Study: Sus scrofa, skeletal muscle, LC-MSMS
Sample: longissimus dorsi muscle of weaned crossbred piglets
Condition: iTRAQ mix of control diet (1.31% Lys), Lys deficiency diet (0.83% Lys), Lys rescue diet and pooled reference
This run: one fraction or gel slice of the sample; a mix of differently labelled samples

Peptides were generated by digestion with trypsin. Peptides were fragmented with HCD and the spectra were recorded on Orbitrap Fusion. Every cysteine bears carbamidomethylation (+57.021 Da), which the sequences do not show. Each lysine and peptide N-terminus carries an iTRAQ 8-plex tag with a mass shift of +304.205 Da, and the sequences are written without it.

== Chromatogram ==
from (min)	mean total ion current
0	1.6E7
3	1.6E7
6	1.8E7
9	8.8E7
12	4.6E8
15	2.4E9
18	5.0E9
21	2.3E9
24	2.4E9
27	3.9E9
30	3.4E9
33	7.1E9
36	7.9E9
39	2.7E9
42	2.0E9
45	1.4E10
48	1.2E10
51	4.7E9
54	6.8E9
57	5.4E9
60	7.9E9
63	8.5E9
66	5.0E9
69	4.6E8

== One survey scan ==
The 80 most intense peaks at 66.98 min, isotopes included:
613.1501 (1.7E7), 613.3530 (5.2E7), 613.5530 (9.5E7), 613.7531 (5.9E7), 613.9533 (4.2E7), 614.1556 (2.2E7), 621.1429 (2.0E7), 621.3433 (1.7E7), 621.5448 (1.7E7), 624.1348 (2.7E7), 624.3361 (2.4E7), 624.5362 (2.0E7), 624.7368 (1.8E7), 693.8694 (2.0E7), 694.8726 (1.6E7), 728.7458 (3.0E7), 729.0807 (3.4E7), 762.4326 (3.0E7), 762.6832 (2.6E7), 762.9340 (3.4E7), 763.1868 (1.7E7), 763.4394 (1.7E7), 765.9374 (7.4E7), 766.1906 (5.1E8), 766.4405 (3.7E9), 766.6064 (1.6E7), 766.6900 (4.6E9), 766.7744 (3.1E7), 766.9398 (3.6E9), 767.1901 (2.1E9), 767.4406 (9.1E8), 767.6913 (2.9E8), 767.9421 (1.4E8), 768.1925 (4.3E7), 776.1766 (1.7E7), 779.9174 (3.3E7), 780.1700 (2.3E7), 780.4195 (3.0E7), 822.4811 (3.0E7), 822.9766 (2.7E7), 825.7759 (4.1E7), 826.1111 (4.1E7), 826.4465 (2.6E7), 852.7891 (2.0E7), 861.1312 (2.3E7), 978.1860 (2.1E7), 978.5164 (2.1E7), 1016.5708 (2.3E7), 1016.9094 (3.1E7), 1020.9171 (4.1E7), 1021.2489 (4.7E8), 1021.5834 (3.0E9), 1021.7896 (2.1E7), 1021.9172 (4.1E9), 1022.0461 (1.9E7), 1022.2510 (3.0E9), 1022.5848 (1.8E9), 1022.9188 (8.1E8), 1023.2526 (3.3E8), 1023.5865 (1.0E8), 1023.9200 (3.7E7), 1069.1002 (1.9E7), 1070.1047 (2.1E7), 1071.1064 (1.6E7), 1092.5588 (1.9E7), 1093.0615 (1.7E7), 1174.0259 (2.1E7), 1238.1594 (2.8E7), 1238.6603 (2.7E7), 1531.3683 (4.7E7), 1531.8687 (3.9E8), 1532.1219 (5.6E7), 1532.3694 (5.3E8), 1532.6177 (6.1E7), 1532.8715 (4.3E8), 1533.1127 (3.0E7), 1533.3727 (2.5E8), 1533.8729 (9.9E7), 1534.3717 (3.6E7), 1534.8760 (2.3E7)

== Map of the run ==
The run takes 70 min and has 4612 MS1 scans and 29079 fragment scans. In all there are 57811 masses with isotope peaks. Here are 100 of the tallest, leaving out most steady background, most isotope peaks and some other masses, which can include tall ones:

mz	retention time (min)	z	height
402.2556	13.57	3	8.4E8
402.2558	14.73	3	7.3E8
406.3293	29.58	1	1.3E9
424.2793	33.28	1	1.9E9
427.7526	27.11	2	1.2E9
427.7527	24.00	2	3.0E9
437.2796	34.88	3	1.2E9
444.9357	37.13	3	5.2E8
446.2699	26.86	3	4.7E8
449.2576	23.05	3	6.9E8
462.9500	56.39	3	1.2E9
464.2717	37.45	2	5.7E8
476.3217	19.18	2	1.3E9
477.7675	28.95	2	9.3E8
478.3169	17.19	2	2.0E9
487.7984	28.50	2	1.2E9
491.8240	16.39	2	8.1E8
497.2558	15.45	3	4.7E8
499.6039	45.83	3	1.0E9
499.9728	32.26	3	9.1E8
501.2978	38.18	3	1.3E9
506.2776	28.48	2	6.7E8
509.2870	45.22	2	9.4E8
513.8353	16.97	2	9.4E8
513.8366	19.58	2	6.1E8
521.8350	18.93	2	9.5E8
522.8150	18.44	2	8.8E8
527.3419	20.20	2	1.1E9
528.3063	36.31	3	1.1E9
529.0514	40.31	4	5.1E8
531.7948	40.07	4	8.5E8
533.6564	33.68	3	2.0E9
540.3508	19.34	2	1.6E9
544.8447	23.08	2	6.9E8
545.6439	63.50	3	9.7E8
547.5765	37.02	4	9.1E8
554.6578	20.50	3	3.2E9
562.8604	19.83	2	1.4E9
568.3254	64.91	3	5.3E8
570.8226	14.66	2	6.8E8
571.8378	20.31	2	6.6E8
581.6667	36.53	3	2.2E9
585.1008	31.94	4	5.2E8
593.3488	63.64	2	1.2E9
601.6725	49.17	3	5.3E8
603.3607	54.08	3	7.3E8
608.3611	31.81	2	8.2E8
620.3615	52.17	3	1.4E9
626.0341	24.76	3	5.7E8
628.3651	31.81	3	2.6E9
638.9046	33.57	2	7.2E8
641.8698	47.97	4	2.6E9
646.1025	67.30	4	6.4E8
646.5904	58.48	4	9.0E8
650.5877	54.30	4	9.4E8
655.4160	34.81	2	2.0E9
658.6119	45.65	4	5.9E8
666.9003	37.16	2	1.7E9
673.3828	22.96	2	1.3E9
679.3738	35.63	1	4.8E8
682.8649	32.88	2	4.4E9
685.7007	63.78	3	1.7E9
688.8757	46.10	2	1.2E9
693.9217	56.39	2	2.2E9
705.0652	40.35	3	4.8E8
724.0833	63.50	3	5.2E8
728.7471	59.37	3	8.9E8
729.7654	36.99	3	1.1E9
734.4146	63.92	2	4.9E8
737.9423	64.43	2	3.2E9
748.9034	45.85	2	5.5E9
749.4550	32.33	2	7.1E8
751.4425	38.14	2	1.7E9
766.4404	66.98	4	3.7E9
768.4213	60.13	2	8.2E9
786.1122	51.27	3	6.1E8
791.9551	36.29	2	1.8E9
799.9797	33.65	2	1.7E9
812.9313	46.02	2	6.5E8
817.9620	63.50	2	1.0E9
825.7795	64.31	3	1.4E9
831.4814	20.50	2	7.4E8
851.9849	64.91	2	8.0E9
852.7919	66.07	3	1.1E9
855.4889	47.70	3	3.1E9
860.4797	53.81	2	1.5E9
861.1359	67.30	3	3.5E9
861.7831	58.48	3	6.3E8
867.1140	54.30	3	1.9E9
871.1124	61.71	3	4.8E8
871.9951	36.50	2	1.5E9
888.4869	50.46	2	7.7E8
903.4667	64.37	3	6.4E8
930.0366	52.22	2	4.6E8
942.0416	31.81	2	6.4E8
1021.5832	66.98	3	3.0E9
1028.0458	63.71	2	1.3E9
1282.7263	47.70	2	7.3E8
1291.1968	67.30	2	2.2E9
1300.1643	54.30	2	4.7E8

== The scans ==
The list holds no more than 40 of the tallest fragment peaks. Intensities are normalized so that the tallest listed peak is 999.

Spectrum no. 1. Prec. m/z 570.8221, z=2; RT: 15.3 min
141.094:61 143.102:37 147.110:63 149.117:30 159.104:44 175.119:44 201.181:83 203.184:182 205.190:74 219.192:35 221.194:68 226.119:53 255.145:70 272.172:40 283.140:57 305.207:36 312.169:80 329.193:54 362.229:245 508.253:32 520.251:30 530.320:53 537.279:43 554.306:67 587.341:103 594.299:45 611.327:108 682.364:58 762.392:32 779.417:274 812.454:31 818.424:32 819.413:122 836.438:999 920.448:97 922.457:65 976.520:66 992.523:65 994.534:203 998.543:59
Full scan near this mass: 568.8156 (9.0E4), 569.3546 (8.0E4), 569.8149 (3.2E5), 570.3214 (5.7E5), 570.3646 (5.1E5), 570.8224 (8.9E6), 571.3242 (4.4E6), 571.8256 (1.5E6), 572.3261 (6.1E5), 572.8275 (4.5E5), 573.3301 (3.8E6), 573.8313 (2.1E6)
Hits:
* GPAGPQGPR	0.98
Peak identities:
175.12,y1+
226.12,internal PAG
255.15,y2-NH3+
272.17,y2+
283.14,internal GPQ
312.17,y3-NH3+
329.19,y3+
508.25,internal PAGPQG
530.32,b3+
537.28,y5-NH3+
554.31,y5+
587.34,b4+
594.30,y6-NH3+
611.33,y6+
682.36,y7+
762.39,y8-NH3+
779.42,y8+
812.45,b6+

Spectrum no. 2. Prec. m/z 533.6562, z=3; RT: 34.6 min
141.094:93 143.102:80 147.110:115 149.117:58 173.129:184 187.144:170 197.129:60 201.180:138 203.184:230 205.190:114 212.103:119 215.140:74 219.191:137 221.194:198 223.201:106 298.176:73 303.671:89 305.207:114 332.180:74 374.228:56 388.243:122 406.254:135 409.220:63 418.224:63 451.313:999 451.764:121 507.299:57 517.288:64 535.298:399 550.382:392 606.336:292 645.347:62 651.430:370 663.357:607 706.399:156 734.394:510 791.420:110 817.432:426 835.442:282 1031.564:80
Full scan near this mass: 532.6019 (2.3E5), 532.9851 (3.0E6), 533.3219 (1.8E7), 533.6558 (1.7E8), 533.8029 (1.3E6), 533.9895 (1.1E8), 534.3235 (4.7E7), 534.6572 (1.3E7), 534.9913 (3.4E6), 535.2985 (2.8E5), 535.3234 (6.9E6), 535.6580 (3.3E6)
Hits:
* TEAGATLTVK	0.99
Peak identities:
187.14,internal TL-CO
197.13,internal TL-H2O
215.14,internal TL
406.25,b1+
451.31,y1+
507.30,a2+
517.29,b2-H2O+
535.30,b2+
550.38,y2+
606.34,b3+
645.35,b4-H2O+
651.43,y3+
663.36,b4+
706.40,a5+
734.39,b5+
817.43,b6-H2O+
835.44,b6+
1031.56,b8-H2O+

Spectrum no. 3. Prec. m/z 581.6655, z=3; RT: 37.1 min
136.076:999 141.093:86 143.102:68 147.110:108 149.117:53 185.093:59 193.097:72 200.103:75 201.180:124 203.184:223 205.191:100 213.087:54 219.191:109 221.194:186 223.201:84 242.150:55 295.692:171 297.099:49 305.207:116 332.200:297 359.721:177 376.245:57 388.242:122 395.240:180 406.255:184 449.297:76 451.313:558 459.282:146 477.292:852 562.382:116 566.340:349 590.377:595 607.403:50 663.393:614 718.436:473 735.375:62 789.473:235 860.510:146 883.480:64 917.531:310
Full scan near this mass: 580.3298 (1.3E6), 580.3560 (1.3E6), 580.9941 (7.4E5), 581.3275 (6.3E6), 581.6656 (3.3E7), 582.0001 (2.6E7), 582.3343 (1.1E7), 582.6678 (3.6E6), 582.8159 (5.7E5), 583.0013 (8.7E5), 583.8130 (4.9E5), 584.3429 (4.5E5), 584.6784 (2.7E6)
Hits:
* TAIQAAGYPDK	0.99
Peak identities:
136.08,Imm-Y
185.09,internal PD-CO
200.10,internal QA
213.09,internal PD
242.15,internal IQ
332.20,y3++
406.26,b1+
449.30,a2+
451.31,y1+
459.28,b2-H2O+
477.29,b2+
562.38,a3+
566.34,y2+
590.38,b3+
663.39,y3+
718.44,b4+
789.47,b5+
860.51,b6+
883.48,y5+
917.53,b7+

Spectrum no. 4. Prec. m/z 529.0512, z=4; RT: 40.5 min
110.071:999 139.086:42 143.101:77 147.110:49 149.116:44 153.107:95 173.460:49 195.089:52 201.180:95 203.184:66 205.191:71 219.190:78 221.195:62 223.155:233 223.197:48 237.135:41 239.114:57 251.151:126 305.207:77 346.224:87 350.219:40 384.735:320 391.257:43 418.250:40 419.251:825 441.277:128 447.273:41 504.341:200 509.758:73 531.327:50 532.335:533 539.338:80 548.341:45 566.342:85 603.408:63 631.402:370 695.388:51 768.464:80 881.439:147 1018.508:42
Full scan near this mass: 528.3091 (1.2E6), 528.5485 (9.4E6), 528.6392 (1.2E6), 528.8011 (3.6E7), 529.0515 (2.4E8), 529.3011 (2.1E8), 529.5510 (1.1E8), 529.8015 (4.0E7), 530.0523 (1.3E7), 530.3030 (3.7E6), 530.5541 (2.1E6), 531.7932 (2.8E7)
Hits:
* NLVHIITHGEEKD	0.99
Peak identities:
110.07,Imm-H
195.09,internal HG
223.16,internal HI-CO
237.14,internal VH
239.11,internal TH
251.15,internal HI
350.22,internal LVH
384.74,b4++
391.26,a1+
419.25,b1+
441.28,b5++
504.34,a2+
509.76,y6++
532.34,b2+
539.34,b7-H2O++
548.34,b7++
566.34,y2+
603.41,a3+
631.40,b3+
695.39,y3+
768.46,b4+
881.44,y5+
1018.51,y6+

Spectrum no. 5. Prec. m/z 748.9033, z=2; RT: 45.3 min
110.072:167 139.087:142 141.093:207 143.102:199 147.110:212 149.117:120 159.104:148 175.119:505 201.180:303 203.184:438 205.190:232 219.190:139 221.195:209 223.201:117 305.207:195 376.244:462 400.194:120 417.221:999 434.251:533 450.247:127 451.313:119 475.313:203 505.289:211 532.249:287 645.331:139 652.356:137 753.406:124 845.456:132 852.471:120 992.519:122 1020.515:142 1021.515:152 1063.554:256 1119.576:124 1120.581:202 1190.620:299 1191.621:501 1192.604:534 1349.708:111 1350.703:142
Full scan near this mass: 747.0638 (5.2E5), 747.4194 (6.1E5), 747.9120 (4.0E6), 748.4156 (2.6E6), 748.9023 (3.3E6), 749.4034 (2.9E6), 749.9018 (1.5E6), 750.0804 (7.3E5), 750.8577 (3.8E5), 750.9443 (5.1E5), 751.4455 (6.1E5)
Hits:
* EAFTVIDQNR	0.99
Peak identities:
175.12,y1+
400.19,y3-NH3+
417.22,y3+
434.25,b1+
505.29,b2+
532.25,y4+
645.33,y5+
652.36,b3+
753.41,b4+
845.46,y7+
852.47,b5+
992.52,y8+
1063.55,y9+
1190.62,b8-H2O+
1191.62,b8-NH3+

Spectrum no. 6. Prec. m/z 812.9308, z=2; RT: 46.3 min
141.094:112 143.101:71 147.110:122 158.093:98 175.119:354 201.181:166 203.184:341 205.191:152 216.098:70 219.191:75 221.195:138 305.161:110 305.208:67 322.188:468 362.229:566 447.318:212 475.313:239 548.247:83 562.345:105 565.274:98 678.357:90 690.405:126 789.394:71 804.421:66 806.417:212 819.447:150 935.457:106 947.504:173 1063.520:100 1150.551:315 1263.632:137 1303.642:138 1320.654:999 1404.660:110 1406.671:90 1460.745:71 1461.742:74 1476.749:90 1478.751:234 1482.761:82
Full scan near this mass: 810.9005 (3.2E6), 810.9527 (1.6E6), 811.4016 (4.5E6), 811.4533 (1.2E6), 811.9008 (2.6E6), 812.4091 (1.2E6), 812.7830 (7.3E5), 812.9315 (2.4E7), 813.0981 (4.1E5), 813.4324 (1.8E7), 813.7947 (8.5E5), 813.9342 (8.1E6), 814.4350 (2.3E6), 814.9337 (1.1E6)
Hits:
* GLSQEQLNEFR	0.99
Peak identities:
158.09,y1-NH3+
175.12,y1+
216.10,internal SQ
305.16,y2-NH3+
322.19,y2+
362.23,b1+
447.32,a2+
475.31,b2+
548.25,y4-NH3+
562.35,b3+
565.27,y4+
678.36,y5+
690.41,b4+
789.39,y6-NH3+
804.42,parent-NH3++
806.42,y6+
819.45,b5+
935.46,y7+
947.50,b6+
1063.52,y8+
1150.55,y9+
1263.63,y10+

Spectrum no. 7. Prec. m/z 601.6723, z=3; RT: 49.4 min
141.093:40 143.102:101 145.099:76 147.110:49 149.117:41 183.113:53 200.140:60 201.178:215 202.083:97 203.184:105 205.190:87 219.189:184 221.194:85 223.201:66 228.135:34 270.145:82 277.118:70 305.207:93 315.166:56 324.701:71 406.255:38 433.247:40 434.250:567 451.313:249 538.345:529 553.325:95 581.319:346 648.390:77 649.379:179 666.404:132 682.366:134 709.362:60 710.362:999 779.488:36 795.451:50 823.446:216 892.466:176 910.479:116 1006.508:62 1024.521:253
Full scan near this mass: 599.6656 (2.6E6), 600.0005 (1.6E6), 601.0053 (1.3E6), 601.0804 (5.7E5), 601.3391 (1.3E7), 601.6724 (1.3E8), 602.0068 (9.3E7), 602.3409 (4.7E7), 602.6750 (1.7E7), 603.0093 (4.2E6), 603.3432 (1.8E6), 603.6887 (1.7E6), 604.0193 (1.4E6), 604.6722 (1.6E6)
Hits:
* EFEISNLQSK	0.50
* EFELSNLQSK	0.50
Peak identities (first sequence):
200.14,internal NL-CO
202.08,internal SN
228.14,internal NL
277.12,internal FE
315.17,internal ISN
324.70,y3-H2O++
406.26,a1+
434.25,b1+
451.31,y1+
538.35,y2+
553.33,a2+
581.32,b2+
648.39,y3-H2O+
649.38,y3-NH3+
666.40,y3+
682.37,a3+
710.36,b3+
779.49,y4+
795.45,a4+
823.45,b4+
892.47,b5-H2O+
910.48,b5+
1006.51,b6-H2O+
1024.52,b6+

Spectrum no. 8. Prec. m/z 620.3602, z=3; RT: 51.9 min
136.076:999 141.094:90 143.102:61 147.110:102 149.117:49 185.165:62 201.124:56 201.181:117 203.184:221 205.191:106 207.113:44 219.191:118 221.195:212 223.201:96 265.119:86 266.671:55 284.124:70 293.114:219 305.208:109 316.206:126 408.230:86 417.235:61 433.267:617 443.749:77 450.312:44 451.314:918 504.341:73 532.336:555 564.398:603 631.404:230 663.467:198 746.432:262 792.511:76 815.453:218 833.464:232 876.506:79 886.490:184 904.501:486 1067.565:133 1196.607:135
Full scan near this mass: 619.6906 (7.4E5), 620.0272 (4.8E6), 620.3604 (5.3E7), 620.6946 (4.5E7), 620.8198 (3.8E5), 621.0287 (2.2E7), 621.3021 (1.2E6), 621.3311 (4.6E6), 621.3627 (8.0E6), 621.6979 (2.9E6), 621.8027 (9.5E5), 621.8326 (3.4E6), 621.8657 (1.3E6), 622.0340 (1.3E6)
Hits:
* QVVDSAYEVIK	0.99
Peak identities:
136.08,Imm-Y
265.12,internal YE-CO
293.11,internal YE
433.27,b1+
451.31,y1+
504.34,a2+
532.34,b2+
564.40,y2+
631.40,b3+
663.47,y3+
746.43,b4+
792.51,y4+
815.45,b5-H2O+
833.46,b5+
876.51,a6+
886.49,b6-H2O+
904.50,b6+
1067.57,b7+
1196.61,b8+

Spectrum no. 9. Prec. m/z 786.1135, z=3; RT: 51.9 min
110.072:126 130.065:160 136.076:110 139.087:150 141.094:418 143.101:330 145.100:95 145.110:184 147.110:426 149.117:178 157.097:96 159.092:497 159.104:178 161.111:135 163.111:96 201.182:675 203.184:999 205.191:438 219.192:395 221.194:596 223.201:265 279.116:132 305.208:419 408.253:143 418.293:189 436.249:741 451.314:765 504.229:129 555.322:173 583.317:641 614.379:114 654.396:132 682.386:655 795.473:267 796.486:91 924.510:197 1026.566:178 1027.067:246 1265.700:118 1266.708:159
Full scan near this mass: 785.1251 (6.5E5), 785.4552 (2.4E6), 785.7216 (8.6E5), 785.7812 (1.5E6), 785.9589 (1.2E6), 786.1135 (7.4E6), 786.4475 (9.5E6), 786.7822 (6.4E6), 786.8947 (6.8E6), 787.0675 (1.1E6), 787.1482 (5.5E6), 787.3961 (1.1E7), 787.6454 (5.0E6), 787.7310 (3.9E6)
Hits:
* TLIPCYEEYKK	0.60
* MPRVRSLFQAQEGTK	0.05
* another sequence or form	0.35
Peak identities (first sequence):
136.08,Imm-Y
451.31,y1+

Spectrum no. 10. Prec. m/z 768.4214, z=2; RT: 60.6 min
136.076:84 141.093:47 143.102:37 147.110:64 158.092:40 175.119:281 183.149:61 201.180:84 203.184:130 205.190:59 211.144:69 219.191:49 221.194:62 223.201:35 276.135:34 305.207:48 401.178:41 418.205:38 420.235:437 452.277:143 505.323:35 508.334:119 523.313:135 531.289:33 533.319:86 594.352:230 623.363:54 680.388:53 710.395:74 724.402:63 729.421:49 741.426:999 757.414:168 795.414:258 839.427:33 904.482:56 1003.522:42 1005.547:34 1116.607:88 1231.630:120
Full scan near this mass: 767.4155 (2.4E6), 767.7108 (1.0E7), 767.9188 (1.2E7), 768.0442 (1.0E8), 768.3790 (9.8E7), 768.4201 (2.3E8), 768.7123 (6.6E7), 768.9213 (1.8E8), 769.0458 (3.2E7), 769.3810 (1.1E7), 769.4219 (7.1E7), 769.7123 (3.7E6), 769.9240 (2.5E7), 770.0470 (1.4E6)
Hits:
* DLFDPIIQDR	0.99
Peak identities:
158.09,y1-NH3+
175.12,y1+
183.15,internal PI-CO
211.14,internal PI
401.18,y3-NH3+
418.21,y3+
531.29,y4+
533.32,b2+
680.39,b3+
724.40,y6-NH3+
741.43,y6+
795.41,b4+
839.43,y7-NH3+
1003.52,y8+
1005.55,b6+
1116.61,y9+

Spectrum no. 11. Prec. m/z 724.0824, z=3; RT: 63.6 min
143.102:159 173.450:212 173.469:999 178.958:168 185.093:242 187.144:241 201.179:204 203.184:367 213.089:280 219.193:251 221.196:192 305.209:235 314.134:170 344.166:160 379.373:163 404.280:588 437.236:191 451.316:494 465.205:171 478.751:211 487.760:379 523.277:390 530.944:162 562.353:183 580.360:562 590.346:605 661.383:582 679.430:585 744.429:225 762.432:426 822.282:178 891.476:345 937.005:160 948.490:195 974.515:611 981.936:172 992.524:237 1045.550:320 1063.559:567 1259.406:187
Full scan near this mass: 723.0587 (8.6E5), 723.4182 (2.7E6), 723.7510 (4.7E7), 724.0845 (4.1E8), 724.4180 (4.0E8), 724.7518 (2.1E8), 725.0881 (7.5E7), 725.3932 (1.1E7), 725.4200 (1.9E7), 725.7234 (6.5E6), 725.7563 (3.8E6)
Hits:
* VGEATETALTTLVEK	0.99
Peak identities:
404.28,b1+
451.32,y1+
562.35,a3+
580.36,y2+
590.35,b3+
661.38,b4+
679.43,y3+
744.43,b5-H2O+
762.43,b5+
891.48,b6+
974.52,b7-H2O+
992.52,b7+
1045.55,b8-H2O+
1063.56,b8+

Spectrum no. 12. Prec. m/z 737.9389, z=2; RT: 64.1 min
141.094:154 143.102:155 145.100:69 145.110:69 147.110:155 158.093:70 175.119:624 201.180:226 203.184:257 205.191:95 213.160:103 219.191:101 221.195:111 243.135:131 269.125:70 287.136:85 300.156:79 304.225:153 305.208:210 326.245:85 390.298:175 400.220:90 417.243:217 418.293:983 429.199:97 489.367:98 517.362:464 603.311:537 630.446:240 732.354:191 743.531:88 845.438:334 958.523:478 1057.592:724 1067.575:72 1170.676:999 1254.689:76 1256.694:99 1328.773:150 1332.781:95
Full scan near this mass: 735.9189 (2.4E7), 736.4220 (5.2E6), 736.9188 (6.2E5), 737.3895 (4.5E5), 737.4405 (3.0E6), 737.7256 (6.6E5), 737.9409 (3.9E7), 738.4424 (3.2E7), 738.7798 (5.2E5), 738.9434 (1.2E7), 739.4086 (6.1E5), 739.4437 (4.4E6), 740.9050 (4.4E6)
Hits:
* LVILEGELER	0.99
Peak identities:
158.09,y1-NH3+
175.12,y1+
213.16,internal VI
243.14,internal LE
287.14,y2-NH3+
300.16,internal LEG
326.25,internal VIL
400.22,y3-NH3+
417.24,y3+
418.29,b1+
429.20,internal LEGE
489.37,a2+
517.36,b2+
603.31,y5+
630.45,b3+
732.35,y6+
743.53,b4+
845.44,y7+
958.52,y8+
1057.59,y9+

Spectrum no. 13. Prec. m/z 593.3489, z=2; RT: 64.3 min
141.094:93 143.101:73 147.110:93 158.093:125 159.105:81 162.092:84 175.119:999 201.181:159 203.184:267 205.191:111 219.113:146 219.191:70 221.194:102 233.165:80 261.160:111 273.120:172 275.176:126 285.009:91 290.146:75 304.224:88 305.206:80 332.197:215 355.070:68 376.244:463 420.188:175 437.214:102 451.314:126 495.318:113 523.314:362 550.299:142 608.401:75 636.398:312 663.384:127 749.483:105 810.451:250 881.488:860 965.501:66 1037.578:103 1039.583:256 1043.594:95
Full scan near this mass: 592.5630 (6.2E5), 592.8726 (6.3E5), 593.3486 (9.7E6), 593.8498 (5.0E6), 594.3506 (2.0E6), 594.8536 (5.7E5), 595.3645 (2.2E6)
Hits:
* AFLLFDR	0.99
Peak identities:
158.09,y1-NH3+
175.12,y1+
233.17,internal FL-CO
261.16,internal FL
273.12,y2-NH3+
290.15,y2+
332.20,y5++
376.24,b1+
420.19,y3-NH3+
437.21,y3+
495.32,a2+
523.31,b2+
550.30,y4+
608.40,a3+
636.40,b3+
663.38,y5+
749.48,b4+
810.45,y6+

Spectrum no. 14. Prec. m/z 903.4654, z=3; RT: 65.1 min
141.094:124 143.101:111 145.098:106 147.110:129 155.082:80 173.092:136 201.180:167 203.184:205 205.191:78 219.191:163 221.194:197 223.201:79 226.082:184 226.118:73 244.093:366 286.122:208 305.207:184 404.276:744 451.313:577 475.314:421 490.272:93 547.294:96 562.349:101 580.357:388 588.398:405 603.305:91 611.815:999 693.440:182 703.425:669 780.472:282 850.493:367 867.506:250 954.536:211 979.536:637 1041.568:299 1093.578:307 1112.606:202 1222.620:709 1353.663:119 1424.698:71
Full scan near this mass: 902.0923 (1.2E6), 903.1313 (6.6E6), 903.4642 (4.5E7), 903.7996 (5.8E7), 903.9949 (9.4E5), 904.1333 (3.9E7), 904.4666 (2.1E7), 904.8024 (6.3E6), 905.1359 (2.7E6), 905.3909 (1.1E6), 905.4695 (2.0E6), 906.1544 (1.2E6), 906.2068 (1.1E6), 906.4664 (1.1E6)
Hits:
* VALDFENEMATAASSSSLEK	0.99
Peak identities:
155.08,internal AT-H2O
173.09,internal AT
226.08,internal EN-H2O
244.09,internal EN
404.28,b1+
451.31,y1+
475.31,b2+
562.35,y2-H2O+
580.36,y2+
588.40,b3+
693.44,y3+
703.43,b4+
780.47,y4+
850.49,b5+
867.51,y5+
954.54,y6+
979.54,b6+
1041.57,y7+
1093.58,b7+
1112.61,y8+
1222.62,b8+
1353.66,b9+
1424.70,b10+

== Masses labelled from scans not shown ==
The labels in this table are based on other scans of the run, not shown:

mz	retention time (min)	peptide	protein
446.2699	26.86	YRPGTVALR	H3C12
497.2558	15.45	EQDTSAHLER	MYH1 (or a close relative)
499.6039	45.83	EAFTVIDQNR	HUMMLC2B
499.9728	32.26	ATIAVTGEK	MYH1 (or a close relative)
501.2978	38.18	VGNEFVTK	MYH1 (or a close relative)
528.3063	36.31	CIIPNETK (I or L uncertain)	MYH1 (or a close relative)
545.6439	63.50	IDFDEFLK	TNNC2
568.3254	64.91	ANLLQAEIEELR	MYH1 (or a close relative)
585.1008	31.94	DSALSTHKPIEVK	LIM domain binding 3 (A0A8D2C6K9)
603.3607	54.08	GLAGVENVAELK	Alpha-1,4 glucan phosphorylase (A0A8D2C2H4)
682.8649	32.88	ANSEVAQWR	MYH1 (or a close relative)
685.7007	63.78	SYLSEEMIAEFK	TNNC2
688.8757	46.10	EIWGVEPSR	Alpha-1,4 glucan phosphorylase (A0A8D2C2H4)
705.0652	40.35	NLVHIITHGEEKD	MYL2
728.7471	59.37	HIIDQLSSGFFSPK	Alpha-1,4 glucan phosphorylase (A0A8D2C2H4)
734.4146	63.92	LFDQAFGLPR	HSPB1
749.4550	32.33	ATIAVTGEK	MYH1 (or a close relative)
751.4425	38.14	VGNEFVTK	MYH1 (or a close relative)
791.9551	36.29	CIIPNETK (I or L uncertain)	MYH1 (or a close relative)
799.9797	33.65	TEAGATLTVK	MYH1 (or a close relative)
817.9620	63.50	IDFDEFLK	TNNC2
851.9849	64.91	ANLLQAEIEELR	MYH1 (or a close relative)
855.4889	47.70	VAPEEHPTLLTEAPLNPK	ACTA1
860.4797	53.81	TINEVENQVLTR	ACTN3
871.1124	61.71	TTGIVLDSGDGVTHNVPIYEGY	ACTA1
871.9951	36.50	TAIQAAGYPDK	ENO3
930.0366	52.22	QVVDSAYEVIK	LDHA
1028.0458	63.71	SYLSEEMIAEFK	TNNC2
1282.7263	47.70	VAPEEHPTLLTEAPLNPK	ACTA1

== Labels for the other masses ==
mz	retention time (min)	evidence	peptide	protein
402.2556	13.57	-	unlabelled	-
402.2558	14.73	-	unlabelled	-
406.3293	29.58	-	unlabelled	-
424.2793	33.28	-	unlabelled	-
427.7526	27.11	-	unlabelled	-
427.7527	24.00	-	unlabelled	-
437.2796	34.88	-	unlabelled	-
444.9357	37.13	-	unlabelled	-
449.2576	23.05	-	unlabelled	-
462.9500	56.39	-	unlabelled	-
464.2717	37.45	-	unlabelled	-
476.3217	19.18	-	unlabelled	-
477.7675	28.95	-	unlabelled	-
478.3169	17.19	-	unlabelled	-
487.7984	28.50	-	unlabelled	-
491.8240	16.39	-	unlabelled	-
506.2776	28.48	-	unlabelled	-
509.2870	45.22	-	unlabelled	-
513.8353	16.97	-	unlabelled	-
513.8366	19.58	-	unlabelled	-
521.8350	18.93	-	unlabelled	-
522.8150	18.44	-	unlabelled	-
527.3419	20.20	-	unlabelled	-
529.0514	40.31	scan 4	NLVHIITHGEEKD	MYL2
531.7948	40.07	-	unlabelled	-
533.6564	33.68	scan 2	TEAGATLTVK	MYH1 (or a close relative)
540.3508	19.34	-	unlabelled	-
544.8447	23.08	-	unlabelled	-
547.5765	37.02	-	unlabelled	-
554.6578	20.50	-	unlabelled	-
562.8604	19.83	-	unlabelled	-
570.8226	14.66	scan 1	GPAGPQGPR	COL1A1
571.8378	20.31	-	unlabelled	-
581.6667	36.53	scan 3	TAIQAAGYPDK	ENO3
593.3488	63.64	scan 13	AFLLFDR	Myosin light chain 1/3, skeletal muscle isoform (A0A4X1UWV2)
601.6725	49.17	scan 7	EFEISNLQSK (I or L uncertain)	MYH2
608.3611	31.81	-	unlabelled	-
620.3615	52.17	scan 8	QVVDSAYEVIK	LDHA
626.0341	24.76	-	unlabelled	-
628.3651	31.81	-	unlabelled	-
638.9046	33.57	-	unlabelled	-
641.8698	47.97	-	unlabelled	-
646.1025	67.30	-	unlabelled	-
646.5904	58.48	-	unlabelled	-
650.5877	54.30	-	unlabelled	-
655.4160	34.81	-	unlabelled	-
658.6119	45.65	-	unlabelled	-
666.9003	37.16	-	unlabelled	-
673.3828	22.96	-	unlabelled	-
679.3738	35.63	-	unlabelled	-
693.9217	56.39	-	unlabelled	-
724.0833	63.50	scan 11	VGEATETALTTLVEK	ATP2A1
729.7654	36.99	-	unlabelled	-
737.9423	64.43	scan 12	LVILEGELER	a variant or close relative of TPM1
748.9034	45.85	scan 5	EAFTVIDQNR	HUMMLC2B
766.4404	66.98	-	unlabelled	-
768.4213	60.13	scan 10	DLFDPIIQDR	CKM
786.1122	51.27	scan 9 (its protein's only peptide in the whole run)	TLIPCYEEYKK (uncertain)	Integrin subunit alpha 9 (A0A8D1JHP4), if the peptide is right (rests on one peptide)
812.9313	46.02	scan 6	GLSQEQLNEFR	ACTN3
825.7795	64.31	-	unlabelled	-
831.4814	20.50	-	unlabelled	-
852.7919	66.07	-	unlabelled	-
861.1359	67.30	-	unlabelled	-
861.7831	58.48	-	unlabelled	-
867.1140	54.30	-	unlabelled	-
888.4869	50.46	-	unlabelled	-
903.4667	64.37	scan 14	VALDFENEMATAASSSSLEK	ACTA1
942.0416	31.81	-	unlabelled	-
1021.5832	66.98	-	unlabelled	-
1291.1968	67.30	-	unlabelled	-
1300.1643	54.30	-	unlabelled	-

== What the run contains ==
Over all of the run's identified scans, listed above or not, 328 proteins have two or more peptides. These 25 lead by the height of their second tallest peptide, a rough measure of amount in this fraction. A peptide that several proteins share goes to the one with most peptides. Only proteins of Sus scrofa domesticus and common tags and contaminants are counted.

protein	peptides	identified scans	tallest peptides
Myosin-1 (MYH1, Q9TV61)	109	450	8.0E9 4.4E9 2.0E9
Troponin C, skeletal muscle (TNNC2, P02587)	6	73	1.7E9 1.0E9 6.7E7
Alpha-1,4 glucan phosphorylase (A0A8D2C2H4)	24	101	1.2E9 8.9E8 7.3E8
Actinin alpha 3 (ACTN3, A0A5G2QU26)	25	64	1.5E9 7.6E8 6.5E8
Actin, alpha skeletal muscle (ACTA1, P68137)	32	167	3.1E9 6.4E8 6.0E8
Myosin-2 (MYH2, Q9TV63)	13	45	5.3E8 4.6E8 1.9E8
L-lactate dehydrogenase A chain (LDHA, P00339)	8	37	1.4E9 4.1E8 5.5E7
Myosin light chain 1/3, skeletal muscle isoform (A0A4X1UWV2)	13	65	1.2E9 3.9E8 3.9E8
Myosin-binding protein C, fast-type (MYBPC2, A0A8D1P080)	18	48	4.1E8 3.9E8 1.9E8
Calcium-transporting ATPase (ATP2A1, A0A8D1AY45)	12	46	5.2E8 3.7E8 8.6E7
Glyceraldehyde-3-phosphate dehydrogenase (GAPDH, P00355)	13	32	3.9E8 3.3E8 9.4E7
Alpha1 chain of type I collagen (COL1A1, A0A1S7J210)	11	57	6.8E8 2.9E8 2.5E8
Myosin-7 (MYH7, P79293)	34	94	3.1E8 2.5E8 2.4E8
Albumin (ALB, P08835)	9	42	8.4E8 2.2E8 1.4E8
Titin (A0A480SN35)	315	806	3.5E8 2.0E8 1.9E8
Phosphoglucomutase-1 (A0A480K2R3)	15	65	3.8E8 2.0E8 1.4E8
Titin (A0A8D0VAN1)	18	49	3.0E8 1.8E8 9.0E7
Fructose-bisphosphate aldolase (ALDOA, A0A8D1HN75)	24	91	3.3E8 1.7E8 1.1E8
Myomesin 2 (MYOM2, A0A8D1E6J6)	17	53	3.2E8 1.7E8 1.2E8
Phosphoglycerate kinase 1 (PGK1, Q7SIB7)	6	14	2.2E8 1.6E8 8.0E7
Multifunctional fusion protein (PKM, A0A8D0Y5R0)	16	63	3.2E8 1.5E8 1.4E8
F-actin cross-linking protein (ACTN2, F1RHL9)	15	62	1.7E8 1.5E8 1.2E8
Filamin C (FLNC, A0A8D0QL10)	33	67	1.7E8 1.3E8 1.2E8
Myomesin-1 (MYOM1, A0A480KXA1)	13	36	2.3E8 1.3E8 1.2E8
Myozenin-1 (MYOZ1, Q4PS85)	10	32	1.7E8 1.3E8 8.2E7